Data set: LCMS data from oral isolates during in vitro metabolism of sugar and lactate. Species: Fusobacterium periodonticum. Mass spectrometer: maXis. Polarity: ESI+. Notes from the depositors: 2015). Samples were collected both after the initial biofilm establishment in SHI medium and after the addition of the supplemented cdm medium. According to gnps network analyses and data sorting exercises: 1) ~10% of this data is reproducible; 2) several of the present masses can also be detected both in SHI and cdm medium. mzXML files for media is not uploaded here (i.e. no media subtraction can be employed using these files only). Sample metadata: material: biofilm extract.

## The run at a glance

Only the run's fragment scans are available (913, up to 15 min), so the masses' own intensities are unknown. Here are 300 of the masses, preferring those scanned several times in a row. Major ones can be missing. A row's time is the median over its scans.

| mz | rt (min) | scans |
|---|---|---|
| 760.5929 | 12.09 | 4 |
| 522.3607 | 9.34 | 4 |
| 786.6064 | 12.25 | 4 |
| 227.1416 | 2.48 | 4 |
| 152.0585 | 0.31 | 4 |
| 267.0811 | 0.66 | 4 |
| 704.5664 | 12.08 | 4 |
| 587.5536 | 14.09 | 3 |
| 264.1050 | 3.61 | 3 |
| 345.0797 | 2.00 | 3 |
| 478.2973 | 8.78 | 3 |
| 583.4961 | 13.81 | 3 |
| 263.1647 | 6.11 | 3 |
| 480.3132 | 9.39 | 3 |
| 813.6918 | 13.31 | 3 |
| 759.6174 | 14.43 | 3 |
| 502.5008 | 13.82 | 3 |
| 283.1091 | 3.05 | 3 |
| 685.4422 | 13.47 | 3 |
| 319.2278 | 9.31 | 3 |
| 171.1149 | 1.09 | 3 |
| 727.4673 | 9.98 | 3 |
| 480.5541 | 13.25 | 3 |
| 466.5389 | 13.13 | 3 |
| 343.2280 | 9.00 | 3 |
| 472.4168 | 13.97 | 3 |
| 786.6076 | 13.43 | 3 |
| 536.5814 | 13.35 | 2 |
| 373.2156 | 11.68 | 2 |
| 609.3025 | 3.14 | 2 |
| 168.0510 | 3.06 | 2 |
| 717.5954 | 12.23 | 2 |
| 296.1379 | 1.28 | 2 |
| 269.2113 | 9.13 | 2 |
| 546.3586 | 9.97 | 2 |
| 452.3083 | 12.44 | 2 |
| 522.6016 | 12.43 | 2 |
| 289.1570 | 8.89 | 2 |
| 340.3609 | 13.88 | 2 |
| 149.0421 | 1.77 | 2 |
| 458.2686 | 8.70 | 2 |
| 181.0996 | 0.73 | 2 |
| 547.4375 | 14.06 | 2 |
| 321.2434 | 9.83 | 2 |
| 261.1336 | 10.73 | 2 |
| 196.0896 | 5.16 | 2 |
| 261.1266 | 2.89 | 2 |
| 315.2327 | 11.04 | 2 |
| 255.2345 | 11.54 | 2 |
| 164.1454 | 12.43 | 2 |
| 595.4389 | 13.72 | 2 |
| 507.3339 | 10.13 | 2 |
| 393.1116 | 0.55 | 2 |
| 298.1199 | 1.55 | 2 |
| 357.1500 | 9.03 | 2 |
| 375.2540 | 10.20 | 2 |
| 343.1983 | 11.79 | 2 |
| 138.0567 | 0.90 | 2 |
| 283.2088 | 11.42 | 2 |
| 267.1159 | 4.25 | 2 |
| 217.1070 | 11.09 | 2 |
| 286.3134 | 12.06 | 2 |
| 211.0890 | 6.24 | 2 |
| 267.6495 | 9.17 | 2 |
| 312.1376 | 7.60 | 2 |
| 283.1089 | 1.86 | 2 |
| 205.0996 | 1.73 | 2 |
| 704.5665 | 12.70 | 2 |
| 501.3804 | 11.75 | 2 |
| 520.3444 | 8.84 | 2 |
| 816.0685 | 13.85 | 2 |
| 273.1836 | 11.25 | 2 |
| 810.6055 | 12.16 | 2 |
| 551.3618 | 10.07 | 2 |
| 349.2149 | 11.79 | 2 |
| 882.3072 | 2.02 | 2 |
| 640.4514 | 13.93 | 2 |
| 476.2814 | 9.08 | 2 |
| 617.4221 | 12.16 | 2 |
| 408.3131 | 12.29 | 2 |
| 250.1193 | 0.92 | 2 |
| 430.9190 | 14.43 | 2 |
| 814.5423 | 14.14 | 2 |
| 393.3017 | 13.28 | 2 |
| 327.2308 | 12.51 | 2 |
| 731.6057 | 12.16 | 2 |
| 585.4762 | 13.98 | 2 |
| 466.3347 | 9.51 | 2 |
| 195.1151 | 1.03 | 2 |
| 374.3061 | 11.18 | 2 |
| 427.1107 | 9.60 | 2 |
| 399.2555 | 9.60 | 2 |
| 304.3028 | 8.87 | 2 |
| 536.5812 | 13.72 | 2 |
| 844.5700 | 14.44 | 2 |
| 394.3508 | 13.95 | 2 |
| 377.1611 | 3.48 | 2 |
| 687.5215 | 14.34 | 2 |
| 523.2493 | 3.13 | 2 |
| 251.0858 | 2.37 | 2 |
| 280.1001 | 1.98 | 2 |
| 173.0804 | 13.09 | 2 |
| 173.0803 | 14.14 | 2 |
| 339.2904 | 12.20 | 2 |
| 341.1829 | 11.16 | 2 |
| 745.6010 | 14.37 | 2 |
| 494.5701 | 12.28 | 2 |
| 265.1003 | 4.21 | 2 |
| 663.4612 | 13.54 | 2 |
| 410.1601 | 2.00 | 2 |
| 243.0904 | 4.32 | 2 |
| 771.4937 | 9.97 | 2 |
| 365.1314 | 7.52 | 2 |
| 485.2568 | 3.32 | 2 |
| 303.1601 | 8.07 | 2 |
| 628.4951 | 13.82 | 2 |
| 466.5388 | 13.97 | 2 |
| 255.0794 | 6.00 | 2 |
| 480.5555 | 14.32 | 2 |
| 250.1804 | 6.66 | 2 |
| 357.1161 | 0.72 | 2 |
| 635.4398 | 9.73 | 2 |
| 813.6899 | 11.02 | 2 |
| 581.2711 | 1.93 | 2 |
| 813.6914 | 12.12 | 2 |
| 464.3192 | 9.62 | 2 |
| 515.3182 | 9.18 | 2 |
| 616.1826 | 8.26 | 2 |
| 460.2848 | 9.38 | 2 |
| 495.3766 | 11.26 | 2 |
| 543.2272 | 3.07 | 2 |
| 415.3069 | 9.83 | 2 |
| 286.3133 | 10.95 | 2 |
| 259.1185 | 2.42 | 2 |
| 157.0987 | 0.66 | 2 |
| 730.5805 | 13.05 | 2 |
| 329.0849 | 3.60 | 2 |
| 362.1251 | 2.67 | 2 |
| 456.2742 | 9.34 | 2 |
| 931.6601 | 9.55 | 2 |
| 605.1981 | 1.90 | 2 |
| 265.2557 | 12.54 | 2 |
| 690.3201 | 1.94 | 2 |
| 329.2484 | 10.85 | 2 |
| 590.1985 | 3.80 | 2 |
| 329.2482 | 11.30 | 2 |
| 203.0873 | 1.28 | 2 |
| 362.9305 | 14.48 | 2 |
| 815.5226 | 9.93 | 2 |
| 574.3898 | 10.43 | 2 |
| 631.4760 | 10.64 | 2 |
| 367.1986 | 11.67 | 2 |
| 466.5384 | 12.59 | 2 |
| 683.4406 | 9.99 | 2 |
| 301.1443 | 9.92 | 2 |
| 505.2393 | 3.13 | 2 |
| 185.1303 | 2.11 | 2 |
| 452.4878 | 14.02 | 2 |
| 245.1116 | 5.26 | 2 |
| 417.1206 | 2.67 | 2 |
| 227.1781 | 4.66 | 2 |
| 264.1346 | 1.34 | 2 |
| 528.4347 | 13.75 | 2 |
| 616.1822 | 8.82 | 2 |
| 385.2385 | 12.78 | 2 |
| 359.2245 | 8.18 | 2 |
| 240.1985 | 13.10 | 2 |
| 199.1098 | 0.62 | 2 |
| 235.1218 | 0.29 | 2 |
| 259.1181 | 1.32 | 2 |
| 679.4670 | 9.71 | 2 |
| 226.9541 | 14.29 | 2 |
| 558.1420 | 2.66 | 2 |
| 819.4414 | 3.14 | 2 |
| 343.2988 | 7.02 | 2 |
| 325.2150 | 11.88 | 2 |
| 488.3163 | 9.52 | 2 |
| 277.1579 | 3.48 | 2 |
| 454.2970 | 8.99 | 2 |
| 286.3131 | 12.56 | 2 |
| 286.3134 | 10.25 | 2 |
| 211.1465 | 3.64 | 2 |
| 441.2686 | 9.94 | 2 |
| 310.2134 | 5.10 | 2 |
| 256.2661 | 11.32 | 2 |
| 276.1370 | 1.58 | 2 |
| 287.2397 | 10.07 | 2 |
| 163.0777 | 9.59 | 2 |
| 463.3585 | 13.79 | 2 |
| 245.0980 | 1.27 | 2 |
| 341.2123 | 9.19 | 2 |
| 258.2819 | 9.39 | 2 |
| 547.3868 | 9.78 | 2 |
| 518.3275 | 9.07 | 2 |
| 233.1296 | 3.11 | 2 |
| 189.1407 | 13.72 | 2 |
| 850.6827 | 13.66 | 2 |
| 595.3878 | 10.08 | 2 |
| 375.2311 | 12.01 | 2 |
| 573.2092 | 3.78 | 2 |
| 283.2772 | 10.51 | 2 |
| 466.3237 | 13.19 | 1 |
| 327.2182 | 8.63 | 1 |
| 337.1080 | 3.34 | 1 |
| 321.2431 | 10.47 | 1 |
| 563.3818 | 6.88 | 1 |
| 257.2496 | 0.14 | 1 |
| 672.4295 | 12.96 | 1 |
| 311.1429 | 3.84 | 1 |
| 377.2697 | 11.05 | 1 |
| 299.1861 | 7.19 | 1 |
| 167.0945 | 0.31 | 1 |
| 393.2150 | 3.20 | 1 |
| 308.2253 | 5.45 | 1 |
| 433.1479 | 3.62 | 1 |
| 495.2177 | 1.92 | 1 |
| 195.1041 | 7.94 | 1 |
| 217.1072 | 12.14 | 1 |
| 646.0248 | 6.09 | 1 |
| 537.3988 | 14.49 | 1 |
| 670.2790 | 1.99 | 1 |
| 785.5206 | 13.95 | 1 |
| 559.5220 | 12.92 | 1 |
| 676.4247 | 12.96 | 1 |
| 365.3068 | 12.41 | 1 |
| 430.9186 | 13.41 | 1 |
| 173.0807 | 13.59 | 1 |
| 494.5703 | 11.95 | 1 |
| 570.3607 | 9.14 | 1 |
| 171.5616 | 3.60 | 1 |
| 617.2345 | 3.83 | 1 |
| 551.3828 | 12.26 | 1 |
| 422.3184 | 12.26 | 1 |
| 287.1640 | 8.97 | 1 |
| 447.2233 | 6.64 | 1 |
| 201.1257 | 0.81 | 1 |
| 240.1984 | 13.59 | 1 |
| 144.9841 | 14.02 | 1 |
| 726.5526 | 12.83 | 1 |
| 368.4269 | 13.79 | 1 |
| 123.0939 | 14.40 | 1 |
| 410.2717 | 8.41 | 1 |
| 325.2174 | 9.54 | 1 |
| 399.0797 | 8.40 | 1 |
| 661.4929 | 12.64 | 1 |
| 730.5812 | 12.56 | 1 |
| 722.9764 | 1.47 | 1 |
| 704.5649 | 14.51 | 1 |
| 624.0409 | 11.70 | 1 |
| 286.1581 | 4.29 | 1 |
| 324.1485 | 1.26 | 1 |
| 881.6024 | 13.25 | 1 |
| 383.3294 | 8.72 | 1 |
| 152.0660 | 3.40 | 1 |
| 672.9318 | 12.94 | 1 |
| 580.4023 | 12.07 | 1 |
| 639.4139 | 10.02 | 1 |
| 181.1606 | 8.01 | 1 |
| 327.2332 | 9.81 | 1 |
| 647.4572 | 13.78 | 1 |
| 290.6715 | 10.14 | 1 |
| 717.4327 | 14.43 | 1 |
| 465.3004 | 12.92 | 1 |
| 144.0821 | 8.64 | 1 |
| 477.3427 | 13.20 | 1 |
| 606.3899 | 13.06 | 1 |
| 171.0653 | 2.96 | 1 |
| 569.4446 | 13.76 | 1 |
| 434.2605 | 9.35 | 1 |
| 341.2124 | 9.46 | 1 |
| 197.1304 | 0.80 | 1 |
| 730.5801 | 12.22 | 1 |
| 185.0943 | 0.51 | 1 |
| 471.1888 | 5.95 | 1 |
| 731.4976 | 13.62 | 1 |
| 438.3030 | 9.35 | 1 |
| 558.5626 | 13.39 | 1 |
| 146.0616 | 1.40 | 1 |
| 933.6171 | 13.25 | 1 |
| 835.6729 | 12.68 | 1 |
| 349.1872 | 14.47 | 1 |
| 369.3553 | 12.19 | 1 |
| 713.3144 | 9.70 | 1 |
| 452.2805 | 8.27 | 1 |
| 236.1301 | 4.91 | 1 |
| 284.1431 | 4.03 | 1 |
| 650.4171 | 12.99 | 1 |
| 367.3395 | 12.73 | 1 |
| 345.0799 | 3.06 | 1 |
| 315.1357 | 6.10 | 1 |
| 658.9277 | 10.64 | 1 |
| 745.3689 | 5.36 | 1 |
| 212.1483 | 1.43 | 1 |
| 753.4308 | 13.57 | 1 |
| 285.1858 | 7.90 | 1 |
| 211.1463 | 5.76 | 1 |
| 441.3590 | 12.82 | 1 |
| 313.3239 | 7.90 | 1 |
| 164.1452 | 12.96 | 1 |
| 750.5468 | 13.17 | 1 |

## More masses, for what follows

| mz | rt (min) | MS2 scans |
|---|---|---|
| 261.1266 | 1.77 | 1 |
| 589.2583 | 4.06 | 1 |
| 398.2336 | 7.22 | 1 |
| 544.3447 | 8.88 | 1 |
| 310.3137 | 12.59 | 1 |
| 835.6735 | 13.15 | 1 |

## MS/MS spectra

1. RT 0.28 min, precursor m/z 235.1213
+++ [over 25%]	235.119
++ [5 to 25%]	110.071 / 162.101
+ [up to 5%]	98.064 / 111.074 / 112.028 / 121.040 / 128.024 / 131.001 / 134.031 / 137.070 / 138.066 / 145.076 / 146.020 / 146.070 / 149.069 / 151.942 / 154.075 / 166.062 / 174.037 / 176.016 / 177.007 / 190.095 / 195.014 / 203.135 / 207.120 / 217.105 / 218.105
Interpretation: [M+H]+ of C11H14N4O2, probably Cyclo(his-pro), O=C1C(Cc2cnc[nH]2)N=C(O)C2CCCN12. Estimated probability 0.82.
Candidates for C11H14N4O2 [M+H]+, with the chance of each:
- Cyclo(his-pro), O=C1C(Cc2cnc[nH]2)N=C(O)C2CCCN12, p=82%
- none of these, p=18%

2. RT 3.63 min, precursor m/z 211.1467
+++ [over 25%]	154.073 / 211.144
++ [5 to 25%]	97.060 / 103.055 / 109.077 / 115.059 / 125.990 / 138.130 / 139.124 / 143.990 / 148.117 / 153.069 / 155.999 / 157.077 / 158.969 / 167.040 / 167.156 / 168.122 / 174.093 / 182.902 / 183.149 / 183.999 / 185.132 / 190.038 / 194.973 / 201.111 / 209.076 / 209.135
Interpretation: Mass differences fit CO to 183.149, CO2 to 167.156. Tentatively Cyclo(proline-leucine), CC(C)CC1NC(=O)C2CCCN2C1=O or a related isomer (C11H18N2O2, [M+H]+). Some main peaks are unassigned, so the spectrum may be mixed.

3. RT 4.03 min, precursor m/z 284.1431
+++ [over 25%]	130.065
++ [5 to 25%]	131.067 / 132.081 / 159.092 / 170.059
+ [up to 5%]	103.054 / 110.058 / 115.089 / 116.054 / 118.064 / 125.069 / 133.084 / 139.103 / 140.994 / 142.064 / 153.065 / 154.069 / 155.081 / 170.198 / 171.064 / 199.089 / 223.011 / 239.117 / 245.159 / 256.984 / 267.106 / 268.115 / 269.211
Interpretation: [M+H]+ of C16H17N3O2: cyclo(L-Trp-L-Pro), O=C1NC(Cc2c[nH]c3ccccc23)C(=O)N2CCCC12, or an isomer much like it. Estimated probability 0.96. Class: Carboxylic acids and derivatives.

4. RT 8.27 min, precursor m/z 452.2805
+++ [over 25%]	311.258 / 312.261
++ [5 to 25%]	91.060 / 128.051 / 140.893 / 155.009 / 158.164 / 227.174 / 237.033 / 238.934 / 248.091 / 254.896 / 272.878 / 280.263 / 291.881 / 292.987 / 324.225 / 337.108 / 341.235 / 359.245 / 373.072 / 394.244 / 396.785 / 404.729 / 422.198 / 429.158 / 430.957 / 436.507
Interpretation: lysophosphatidylethanolamine; LPE 16:1; C21H42NO7P; [M+H]+.

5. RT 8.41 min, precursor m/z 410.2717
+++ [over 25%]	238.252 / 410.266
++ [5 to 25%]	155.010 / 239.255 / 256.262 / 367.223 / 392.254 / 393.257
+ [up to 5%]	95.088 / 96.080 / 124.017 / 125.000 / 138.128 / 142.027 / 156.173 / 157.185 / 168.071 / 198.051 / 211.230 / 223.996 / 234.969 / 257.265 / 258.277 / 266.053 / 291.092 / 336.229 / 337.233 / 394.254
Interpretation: Likely the lipid LPE O-14:1 (C19H40NO6P, [M+H]+). Estimated probability 0.87.

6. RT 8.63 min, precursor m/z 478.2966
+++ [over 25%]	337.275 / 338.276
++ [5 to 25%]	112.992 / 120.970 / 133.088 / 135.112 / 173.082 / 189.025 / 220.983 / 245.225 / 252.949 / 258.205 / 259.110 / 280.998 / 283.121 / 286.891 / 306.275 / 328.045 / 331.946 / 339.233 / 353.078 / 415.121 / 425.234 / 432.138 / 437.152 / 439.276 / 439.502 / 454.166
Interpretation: Level 3: LPE 18:2 | C23H44NO7P | [M+H]+. Double-bond position and branching are not determined.

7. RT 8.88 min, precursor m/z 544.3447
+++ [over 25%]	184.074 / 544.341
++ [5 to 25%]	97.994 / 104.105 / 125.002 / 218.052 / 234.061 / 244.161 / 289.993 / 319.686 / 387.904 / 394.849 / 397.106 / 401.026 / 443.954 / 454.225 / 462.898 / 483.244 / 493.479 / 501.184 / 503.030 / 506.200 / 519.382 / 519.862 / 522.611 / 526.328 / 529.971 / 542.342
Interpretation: Lipid: LPC 20:4 (C28H50NO7P, [M+H]+).

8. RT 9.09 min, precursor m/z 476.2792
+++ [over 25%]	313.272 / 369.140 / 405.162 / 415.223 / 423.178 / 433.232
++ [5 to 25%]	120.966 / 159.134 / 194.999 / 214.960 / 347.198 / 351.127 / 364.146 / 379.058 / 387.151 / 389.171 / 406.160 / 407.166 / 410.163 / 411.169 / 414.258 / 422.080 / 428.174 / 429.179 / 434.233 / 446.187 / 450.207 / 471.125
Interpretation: A weak lead: LPE 16:0, C21H44NO7P, [M+Na]+.

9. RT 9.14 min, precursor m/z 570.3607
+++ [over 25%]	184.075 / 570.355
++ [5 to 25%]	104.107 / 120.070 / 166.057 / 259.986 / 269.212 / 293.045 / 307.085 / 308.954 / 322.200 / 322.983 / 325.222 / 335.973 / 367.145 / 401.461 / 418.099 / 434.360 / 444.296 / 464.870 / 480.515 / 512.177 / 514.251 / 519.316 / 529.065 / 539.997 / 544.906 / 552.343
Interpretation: LPC 22:5, C30H52NO7P, [M+H]+; lysophosphatidylcholine by its class-specific fragments.

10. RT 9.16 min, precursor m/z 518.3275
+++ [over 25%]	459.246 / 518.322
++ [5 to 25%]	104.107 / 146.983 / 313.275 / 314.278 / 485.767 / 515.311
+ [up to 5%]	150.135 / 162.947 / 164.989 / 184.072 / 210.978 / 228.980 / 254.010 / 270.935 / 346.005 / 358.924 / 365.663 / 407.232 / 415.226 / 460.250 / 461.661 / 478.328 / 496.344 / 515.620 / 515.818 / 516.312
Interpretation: Likely the lipid LPC 16:0 (C24H50NO7P, [M+Na]+). Estimated probability 0.88.

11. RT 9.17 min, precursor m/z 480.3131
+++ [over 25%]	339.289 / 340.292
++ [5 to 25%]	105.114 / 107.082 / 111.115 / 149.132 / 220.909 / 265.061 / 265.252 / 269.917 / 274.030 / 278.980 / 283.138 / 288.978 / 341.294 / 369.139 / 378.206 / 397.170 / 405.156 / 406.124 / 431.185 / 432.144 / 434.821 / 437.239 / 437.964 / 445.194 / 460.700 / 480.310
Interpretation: Fragments are those of a lysophosphatidylethanolamine. Mass fits LPE 18:1, C23H46NO7P, as [M+H]+.

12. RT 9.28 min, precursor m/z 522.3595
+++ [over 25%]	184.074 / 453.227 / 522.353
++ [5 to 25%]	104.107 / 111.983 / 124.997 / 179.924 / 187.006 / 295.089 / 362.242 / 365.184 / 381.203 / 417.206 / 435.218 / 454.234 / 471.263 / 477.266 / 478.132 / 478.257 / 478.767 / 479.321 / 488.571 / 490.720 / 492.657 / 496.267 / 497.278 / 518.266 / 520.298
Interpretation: lysophosphatidylcholine; LPC 18:1; C26H52NO7P; [M+H]+. The chain is known only by its carbons and double bonds.

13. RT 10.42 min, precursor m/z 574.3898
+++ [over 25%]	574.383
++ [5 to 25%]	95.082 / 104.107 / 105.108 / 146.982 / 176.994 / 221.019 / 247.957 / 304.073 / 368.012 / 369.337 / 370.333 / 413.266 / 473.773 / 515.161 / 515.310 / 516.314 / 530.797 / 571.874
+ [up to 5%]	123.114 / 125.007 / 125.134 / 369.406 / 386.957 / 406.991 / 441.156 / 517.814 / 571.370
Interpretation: Mass differences fit C3H9N to 515.310. A weak lead: LPC 20:0, C28H58NO7P, [M+Na]+. Estimated probability 0.58.

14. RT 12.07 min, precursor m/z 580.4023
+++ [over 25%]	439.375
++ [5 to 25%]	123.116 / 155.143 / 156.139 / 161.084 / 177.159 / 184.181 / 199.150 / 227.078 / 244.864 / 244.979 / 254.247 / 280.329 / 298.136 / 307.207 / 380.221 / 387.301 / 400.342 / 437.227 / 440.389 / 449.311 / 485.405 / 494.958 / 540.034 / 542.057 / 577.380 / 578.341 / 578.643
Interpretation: [M+H]+ of PE 24:0, C29H58NO8P (rule-based lipid annotation).

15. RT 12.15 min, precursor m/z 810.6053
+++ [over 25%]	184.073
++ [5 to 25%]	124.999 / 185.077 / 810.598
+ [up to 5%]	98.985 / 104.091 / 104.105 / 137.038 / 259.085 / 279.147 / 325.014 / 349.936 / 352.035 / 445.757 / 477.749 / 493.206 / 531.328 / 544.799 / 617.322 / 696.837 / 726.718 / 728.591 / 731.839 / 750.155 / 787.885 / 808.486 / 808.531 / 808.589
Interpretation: Lipid: PC 38:4 (C46H84NO8P, [M+H]+).

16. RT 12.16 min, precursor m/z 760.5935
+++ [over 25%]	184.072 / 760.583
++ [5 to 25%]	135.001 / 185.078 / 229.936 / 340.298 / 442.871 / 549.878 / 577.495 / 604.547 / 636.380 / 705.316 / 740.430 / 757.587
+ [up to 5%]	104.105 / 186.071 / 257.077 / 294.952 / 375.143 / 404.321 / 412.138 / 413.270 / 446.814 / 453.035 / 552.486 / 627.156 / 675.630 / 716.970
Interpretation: Lipid PC 34:1 (C42H82NO8P, [M+H]+); chains and positions are not fixed. Estimated probability 0.96.

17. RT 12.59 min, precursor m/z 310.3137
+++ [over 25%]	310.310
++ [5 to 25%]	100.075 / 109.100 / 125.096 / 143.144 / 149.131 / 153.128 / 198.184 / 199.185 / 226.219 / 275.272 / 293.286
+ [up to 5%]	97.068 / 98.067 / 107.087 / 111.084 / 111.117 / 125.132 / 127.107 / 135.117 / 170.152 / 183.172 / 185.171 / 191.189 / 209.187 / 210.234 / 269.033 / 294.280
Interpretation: Mass differences fit NH3 to 293.286, H2O + NH3 to 275.272. A weak lead: FA 20:1 amide, C20H39NO, [M+H]+. This scan alone may not settle the call. Estimated probability 0.59.

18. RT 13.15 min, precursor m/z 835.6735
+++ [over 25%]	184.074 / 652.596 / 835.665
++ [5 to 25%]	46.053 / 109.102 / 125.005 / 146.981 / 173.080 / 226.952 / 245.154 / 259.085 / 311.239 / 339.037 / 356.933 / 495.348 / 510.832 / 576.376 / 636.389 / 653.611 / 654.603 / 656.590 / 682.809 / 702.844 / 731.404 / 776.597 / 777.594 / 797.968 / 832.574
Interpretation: Mass differences fit C3H9N to 776.597. A weak lead: SM 44:4;O3, C49H93N2O7P, [M+H-H2O]+. Estimated probability 0.60.

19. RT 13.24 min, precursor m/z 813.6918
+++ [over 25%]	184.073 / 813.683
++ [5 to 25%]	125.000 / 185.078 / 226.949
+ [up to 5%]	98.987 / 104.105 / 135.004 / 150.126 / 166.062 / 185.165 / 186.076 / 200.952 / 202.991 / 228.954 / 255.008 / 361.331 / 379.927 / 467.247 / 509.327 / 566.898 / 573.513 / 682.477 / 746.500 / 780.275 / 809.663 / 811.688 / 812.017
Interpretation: Level 3: SM 42:2;O2 | C47H93N2O6P | [M+H]+. Only the total of carbons and double bonds is known.

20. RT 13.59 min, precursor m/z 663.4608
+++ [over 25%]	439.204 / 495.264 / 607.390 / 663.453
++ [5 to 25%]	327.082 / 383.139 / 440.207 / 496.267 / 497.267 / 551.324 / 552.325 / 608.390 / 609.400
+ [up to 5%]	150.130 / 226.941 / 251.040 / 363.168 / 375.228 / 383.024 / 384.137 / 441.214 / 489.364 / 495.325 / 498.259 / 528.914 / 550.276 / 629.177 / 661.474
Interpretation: Mass differences fit C4H8 to 607.390. [M+H]+ of C42H63O4P, probably Tris(2,4-di-tert-butylphenyl)phosphate, CC(C)(C)c1ccc(OP(=O)(Oc2ccc(C(C)(C)C)cc2C(C)(C)C)Oc2ccc(C(C)(C)C)cc2C(C)(C)C)c(C(C)(C)C)c1. Estimated probability 0.82.
Candidates for C42H63O4P [M+H]+, with the chance of each:
- Tris(2,4-di-tert-butylphenyl)phosphate, CC(C)(C)c1ccc(OP(=O)(Oc2ccc(C(C)(C)C)cc2C(C)(C)C)Oc2ccc(C(C)(C)C)cc2C(C)(C)C)c(C(C)(C)C)c1, p=82%
- none of these, p=18%

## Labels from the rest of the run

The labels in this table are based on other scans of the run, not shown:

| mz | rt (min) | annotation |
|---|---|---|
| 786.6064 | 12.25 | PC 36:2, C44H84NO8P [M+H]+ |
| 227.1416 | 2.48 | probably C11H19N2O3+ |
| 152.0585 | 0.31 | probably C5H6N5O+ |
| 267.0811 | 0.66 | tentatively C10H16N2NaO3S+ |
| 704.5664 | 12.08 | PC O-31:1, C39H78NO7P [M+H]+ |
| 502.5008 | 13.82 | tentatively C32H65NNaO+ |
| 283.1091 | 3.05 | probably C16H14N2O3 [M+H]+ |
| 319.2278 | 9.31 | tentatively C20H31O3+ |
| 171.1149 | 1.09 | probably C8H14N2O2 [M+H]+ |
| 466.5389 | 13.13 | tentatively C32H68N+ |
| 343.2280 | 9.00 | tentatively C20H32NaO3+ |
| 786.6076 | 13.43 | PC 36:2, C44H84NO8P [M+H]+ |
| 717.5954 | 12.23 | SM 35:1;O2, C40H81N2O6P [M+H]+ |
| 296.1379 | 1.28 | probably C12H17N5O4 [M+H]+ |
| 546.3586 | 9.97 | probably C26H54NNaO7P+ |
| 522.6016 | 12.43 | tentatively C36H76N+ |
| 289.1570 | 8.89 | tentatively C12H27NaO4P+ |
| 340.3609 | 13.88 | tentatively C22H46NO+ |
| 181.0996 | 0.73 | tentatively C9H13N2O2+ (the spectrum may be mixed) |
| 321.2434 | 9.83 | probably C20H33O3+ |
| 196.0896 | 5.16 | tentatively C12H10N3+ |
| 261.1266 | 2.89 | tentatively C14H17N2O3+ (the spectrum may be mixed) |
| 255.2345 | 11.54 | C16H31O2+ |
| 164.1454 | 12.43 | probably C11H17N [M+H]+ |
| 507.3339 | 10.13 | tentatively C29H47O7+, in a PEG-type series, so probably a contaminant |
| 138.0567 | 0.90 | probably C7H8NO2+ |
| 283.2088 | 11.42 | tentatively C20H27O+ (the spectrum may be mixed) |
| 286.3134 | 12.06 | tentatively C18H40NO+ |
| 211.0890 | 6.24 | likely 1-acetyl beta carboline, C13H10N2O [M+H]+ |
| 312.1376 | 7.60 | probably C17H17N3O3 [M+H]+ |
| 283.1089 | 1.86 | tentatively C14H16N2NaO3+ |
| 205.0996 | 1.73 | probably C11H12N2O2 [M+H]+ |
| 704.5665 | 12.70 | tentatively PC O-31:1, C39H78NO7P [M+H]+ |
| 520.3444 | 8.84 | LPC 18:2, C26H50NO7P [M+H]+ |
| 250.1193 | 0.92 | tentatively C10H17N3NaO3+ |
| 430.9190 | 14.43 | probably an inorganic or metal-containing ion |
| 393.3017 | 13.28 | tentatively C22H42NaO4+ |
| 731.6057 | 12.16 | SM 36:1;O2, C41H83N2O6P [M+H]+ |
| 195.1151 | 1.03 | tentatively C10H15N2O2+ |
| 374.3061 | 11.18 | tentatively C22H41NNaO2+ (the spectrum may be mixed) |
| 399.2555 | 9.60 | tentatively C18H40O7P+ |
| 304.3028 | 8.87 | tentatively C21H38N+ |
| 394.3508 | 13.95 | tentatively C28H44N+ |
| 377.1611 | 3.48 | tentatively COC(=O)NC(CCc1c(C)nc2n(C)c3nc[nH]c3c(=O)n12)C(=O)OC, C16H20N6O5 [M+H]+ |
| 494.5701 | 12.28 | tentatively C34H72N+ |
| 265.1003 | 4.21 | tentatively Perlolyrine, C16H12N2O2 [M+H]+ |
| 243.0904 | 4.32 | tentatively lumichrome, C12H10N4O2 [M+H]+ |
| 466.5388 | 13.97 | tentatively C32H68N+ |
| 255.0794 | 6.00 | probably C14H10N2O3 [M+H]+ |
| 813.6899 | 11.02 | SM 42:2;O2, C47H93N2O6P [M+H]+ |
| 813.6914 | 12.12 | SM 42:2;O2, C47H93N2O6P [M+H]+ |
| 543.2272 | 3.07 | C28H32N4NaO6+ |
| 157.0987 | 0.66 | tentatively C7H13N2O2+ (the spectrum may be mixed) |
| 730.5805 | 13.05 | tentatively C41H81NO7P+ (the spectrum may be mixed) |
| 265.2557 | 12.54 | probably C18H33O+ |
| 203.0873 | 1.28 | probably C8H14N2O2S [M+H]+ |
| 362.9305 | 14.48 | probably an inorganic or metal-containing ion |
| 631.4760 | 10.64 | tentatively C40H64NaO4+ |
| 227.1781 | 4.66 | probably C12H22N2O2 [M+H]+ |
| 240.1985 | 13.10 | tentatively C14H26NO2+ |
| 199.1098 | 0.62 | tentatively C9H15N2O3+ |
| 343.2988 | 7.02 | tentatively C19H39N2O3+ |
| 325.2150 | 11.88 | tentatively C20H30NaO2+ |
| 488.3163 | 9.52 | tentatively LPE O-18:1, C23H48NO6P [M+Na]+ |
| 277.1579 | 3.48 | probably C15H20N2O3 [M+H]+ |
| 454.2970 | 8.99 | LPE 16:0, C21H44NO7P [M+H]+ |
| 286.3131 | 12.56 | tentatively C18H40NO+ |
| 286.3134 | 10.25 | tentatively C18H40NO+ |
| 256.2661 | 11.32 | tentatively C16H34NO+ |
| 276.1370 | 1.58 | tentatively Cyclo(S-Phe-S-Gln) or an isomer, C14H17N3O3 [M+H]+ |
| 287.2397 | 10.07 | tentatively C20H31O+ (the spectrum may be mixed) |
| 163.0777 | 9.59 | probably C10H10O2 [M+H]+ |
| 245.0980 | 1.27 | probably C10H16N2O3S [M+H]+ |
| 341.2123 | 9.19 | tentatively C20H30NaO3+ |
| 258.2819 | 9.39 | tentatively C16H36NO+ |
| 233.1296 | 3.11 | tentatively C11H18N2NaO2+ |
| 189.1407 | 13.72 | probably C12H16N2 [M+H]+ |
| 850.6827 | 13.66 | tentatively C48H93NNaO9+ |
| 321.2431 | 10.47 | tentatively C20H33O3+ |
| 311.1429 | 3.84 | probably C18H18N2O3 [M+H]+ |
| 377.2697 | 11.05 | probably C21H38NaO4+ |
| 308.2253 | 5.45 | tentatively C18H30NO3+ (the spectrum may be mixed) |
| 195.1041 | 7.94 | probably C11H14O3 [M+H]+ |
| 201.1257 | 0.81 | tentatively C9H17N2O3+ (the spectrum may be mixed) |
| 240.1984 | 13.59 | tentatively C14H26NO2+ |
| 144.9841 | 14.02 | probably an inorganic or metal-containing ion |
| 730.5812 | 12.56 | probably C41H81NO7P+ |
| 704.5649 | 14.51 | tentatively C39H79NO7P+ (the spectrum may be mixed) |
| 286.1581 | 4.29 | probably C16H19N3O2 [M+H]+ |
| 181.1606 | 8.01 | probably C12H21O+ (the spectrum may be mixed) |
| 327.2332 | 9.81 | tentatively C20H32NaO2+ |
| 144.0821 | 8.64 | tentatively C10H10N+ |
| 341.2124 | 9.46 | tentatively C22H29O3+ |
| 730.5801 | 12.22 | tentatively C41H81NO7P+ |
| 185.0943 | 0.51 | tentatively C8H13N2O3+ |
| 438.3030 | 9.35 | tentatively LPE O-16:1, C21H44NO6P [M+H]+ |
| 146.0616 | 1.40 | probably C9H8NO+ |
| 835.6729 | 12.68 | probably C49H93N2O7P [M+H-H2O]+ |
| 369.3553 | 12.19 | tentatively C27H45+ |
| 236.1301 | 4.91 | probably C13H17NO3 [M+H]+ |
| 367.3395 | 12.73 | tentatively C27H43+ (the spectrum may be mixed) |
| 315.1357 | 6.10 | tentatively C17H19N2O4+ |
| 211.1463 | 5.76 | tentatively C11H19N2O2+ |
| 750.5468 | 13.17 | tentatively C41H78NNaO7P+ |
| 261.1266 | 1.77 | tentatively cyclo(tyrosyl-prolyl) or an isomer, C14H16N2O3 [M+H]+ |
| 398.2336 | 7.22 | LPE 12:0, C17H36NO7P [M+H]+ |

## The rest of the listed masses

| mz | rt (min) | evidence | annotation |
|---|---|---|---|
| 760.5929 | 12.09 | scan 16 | PC 34:1, C42H82NO8P [M+H]+ |
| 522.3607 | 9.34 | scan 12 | LPC 18:1, C26H52NO7P [M+H]+ |
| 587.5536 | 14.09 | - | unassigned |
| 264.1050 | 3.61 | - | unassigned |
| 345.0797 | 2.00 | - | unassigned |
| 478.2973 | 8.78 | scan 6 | LPE 18:2, C23H44NO7P [M+H]+ |
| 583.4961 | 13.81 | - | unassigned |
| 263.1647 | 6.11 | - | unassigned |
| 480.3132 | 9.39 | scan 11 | LPE 18:1, C23H46NO7P [M+H]+ |
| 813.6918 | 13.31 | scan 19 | SM 42:2;O2, C47H93N2O6P [M+H]+ |
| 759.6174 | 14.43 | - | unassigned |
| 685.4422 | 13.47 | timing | probably [M+Na]+ of the molecule that gives 663.4612 (likely Tris(2,4-di-tert-butylphenyl)phosphate), usually a lab contaminant |
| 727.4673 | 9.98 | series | probably a PEG-type polymer or detergent, in a series with steps of C2H4O |
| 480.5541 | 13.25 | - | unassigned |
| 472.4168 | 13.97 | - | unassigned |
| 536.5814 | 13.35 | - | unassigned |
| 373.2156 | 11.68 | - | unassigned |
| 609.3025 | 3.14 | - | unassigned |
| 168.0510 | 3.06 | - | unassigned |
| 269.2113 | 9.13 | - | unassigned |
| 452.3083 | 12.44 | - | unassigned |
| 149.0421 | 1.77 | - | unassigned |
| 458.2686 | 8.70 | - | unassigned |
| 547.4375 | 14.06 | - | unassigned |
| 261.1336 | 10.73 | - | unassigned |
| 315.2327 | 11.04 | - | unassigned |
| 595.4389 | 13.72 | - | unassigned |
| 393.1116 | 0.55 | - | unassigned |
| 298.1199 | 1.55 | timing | probably [M+Na]+ of the molecule that gives 276.1370 (tentatively Cyclo(S-Phe-S-Gln) or an isomer) |
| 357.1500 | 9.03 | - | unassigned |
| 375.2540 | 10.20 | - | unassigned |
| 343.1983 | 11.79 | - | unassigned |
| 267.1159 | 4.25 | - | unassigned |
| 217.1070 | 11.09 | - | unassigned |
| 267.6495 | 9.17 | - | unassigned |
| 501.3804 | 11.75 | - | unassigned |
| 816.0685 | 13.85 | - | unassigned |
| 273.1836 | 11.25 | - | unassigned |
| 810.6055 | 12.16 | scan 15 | PC 38:4, C46H84NO8P [M+H]+ |
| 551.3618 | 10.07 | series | probably a PEG-type polymer or detergent, in a series with steps of C2H4O |
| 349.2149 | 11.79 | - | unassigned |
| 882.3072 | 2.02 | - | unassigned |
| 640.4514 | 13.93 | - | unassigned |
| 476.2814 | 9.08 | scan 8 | tentatively LPE 16:0, C21H44NO7P [M+Na]+ |
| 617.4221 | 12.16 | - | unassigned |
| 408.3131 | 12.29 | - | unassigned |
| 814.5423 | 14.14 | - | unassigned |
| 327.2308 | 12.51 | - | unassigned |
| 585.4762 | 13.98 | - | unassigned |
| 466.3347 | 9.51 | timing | probably [M+H]+ of the molecule that gives 488.3163 (tentatively LPE O-18:1) |
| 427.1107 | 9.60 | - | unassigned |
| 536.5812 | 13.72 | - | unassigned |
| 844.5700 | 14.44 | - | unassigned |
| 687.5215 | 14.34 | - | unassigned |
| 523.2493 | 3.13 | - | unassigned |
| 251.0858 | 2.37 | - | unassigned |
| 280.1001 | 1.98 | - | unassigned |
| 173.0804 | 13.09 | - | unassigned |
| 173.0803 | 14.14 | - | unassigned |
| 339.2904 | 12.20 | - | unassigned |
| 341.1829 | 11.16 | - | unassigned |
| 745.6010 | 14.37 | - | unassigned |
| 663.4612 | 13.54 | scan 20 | likely Tris(2,4-di-tert-butylphenyl)phosphate, C42H63O4P [M+H]+, usually a lab contaminant |
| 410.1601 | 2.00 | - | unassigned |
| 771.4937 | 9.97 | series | probably a PEG-type polymer or detergent, in a series with steps of C2H4O |
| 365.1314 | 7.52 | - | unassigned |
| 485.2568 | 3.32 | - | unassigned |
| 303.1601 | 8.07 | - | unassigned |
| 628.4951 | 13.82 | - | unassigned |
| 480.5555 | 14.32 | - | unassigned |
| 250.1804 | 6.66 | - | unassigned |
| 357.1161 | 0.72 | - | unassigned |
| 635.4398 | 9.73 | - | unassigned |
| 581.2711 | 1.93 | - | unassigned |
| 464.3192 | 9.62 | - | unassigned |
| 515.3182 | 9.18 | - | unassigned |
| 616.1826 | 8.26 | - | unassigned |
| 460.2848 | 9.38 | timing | probably [M+Na]+ of the molecule that gives 438.3030 (tentatively LPE O-16:1) |
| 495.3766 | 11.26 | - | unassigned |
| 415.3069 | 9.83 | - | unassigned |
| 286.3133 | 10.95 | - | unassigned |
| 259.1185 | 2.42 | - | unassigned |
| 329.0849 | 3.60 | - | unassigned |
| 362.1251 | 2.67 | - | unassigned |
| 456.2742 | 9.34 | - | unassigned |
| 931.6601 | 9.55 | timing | probably [2M+H]+ of the molecule that gives 488.3163 (tentatively LPE O-18:1) |
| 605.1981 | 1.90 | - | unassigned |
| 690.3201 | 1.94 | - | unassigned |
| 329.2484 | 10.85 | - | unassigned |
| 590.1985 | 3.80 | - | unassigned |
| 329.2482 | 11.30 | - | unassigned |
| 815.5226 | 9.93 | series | probably a PEG-type polymer or detergent, in a series with steps of C2H4O |
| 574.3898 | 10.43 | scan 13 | tentatively LPC 20:0, C28H58NO7P [M+Na]+ |
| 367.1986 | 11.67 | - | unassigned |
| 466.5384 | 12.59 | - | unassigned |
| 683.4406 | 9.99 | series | probably a PEG-type polymer or detergent, in a series with steps of C2H4O |
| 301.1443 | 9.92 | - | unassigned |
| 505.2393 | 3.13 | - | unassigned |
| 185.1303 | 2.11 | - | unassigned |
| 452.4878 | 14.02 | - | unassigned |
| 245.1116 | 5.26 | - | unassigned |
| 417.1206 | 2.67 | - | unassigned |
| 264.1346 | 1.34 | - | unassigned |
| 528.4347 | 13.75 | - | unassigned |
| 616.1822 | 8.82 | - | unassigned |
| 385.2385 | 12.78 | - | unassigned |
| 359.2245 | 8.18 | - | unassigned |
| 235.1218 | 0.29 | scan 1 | likely Cyclo(his-pro), C11H14N4O2 [M+H]+ |
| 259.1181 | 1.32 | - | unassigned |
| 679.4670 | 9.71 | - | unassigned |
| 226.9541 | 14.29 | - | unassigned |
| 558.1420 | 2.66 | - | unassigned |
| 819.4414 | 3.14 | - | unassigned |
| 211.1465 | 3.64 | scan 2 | tentatively Cyclo(proline-leucine) or an isomer, C11H18N2O2 [M+H]+ (the spectrum may be mixed) |
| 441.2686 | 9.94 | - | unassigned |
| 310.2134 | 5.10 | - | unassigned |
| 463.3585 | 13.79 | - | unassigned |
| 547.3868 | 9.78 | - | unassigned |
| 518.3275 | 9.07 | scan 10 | likely LPC 16:0, C24H50NO7P [M+Na]+ |
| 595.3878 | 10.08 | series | probably a PEG-type polymer or detergent, in a series with steps of C2H4O |
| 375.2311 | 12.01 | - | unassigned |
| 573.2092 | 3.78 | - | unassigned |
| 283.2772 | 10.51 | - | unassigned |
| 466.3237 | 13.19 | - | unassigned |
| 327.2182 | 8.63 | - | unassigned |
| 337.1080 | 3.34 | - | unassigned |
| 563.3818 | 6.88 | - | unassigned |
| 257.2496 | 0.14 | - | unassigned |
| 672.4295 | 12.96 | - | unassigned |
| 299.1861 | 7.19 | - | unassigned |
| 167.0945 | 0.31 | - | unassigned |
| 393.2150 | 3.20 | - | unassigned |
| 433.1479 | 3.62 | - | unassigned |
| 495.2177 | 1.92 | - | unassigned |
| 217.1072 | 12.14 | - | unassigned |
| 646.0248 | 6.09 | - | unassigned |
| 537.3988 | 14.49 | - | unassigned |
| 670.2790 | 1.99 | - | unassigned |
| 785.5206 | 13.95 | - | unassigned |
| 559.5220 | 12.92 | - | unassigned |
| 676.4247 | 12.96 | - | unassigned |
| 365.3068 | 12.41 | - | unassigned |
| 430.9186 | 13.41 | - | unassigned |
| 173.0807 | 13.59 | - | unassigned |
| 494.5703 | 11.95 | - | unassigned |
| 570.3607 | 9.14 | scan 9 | LPC 22:5, C30H52NO7P [M+H]+ |
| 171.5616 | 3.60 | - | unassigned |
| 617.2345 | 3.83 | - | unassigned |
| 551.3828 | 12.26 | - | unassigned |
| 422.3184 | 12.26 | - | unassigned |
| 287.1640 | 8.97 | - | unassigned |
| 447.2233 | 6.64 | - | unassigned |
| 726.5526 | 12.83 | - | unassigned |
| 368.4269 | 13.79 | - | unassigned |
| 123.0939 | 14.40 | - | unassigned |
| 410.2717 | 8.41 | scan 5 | likely LPE O-14:1, C19H40NO6P [M+H]+ |
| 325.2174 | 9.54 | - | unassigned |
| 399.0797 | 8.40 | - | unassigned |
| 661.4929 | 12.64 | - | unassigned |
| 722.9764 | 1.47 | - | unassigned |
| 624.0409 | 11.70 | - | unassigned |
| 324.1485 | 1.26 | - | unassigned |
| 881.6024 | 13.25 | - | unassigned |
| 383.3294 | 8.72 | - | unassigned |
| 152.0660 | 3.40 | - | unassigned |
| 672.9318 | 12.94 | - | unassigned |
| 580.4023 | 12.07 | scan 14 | PE 24:0, C29H58NO8P [M+H]+ |
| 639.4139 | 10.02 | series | probably a PEG-type polymer or detergent, in a series with steps of C2H4O |
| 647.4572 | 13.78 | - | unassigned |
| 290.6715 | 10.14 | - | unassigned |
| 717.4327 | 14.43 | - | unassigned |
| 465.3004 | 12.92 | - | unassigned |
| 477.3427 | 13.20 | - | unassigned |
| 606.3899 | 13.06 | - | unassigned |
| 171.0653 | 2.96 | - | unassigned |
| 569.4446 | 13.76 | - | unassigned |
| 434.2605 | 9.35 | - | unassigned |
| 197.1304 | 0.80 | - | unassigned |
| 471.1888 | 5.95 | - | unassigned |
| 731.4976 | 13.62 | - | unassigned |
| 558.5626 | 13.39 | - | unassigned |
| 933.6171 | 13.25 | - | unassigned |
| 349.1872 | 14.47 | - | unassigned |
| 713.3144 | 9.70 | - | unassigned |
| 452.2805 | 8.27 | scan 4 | LPE 16:1, C21H42NO7P [M+H]+ |
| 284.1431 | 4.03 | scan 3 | cyclo(L-Trp-L-Pro) or an isomer, C16H17N3O2 [M+H]+ |
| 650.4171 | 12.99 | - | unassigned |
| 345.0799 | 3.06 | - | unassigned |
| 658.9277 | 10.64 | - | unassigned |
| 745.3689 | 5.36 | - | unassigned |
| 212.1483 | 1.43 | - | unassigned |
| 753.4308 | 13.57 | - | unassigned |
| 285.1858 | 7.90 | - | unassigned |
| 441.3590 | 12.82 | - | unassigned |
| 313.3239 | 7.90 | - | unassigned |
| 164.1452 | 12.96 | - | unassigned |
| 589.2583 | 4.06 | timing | probably [2M+Na]+ of the molecule that gives 284.1431 (cyclo(L-Trp-L-Pro) or an isomer) |
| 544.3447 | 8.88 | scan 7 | LPC 20:4, C28H50NO7P [M+H]+ |
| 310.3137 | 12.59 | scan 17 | tentatively FA 20:1 amide, C20H39NO [M+H]+ |
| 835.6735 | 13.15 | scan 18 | tentatively SM 44:4;O3, C49H93N2O7P [M+H-H2O]+ |

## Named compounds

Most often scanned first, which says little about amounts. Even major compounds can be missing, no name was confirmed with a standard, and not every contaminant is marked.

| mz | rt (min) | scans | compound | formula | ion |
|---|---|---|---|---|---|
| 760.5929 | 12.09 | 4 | PC 34:1 | C42H82NO8P | [M+H]+ |
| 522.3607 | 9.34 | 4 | LPC 18:1 | C26H52NO7P | [M+H]+ |
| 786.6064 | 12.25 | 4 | PC 36:2 | C44H84NO8P | [M+H]+ |
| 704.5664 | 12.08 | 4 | PC O-31:1 | C39H78NO7P | [M+H]+ |
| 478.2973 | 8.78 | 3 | LPE 18:2 | C23H44NO7P | [M+H]+ |
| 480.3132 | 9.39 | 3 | LPE 18:1 | C23H46NO7P | [M+H]+ |
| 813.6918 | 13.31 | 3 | SM 42:2;O2 | C47H93N2O6P | [M+H]+ |
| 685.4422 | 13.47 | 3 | likely Tris(2,4-di-tert-butylphenyl)phosphate, usually a lab contaminant | C42H63O4P | probably [M+Na]+ |
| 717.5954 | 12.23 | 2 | SM 35:1;O2 | C40H81N2O6P | [M+H]+ |
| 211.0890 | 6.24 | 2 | likely 1-acetyl beta carboline | C13H10N2O | [M+H]+ |
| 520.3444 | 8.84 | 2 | LPC 18:2 | C26H50NO7P | [M+H]+ |
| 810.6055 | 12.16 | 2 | PC 38:4 | C46H84NO8P | [M+H]+ |
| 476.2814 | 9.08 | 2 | tentatively LPE 16:0 | C21H44NO7P | [M+Na]+ |
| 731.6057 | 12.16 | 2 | SM 36:1;O2 | C41H83N2O6P | [M+H]+ |
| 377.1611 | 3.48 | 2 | tentatively COC(=O)NC(CCc1c(C)nc2n(C)c3nc[nH]c3c(=O)n12)C(=O)OC | C16H20N6O5 | [M+H]+ |
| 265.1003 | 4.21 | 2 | tentatively Perlolyrine | C16H12N2O2 | [M+H]+ |
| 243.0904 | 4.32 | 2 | tentatively lumichrome | C12H10N4O2 | [M+H]+ |
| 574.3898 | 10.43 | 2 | tentatively LPC 20:0 | C28H58NO7P | [M+Na]+ |
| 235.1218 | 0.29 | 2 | likely Cyclo(his-pro) | C11H14N4O2 | [M+H]+ |
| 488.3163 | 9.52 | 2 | tentatively LPE O-18:1 | C23H48NO6P | [M+Na]+ |
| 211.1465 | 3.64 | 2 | tentatively Cyclo(proline-leucine) or an isomer (the spectrum may be mixed) | C11H18N2O2 | [M+H]+ |
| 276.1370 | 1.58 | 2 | tentatively Cyclo(S-Phe-S-Gln) or an isomer | C14H17N3O3 | [M+H]+ |
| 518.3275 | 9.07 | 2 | likely LPC 16:0 | C24H50NO7P | [M+Na]+ |
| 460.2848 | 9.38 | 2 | tentatively LPE O-16:1 | C21H44NO6P | probably [M+Na]+ |
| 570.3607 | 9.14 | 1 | LPC 22:5 | C30H52NO7P | [M+H]+ |
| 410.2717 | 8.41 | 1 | likely LPE O-14:1 | C19H40NO6P | [M+H]+ |
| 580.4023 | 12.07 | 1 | PE 24:0 | C29H58NO8P | [M+H]+ |
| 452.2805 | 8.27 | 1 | LPE 16:1 | C21H42NO7P | [M+H]+ |
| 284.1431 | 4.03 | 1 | cyclo(L-Trp-L-Pro) or an isomer | C16H17N3O2 | [M+H]+ |
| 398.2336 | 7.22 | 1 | LPE 12:0 | C17H36NO7P | [M+H]+ |
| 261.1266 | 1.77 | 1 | tentatively cyclo(tyrosyl-prolyl) or an isomer | C14H16N2O3 | [M+H]+ |
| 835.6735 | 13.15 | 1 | tentatively SM 44:4;O3 | C49H93N2O7P | [M+H-H2O]+ |
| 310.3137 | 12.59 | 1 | tentatively FA 20:1 amide | C20H39NO | [M+H]+ |
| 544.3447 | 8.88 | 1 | LPC 20:4 | C28H50NO7P | [M+H]+ |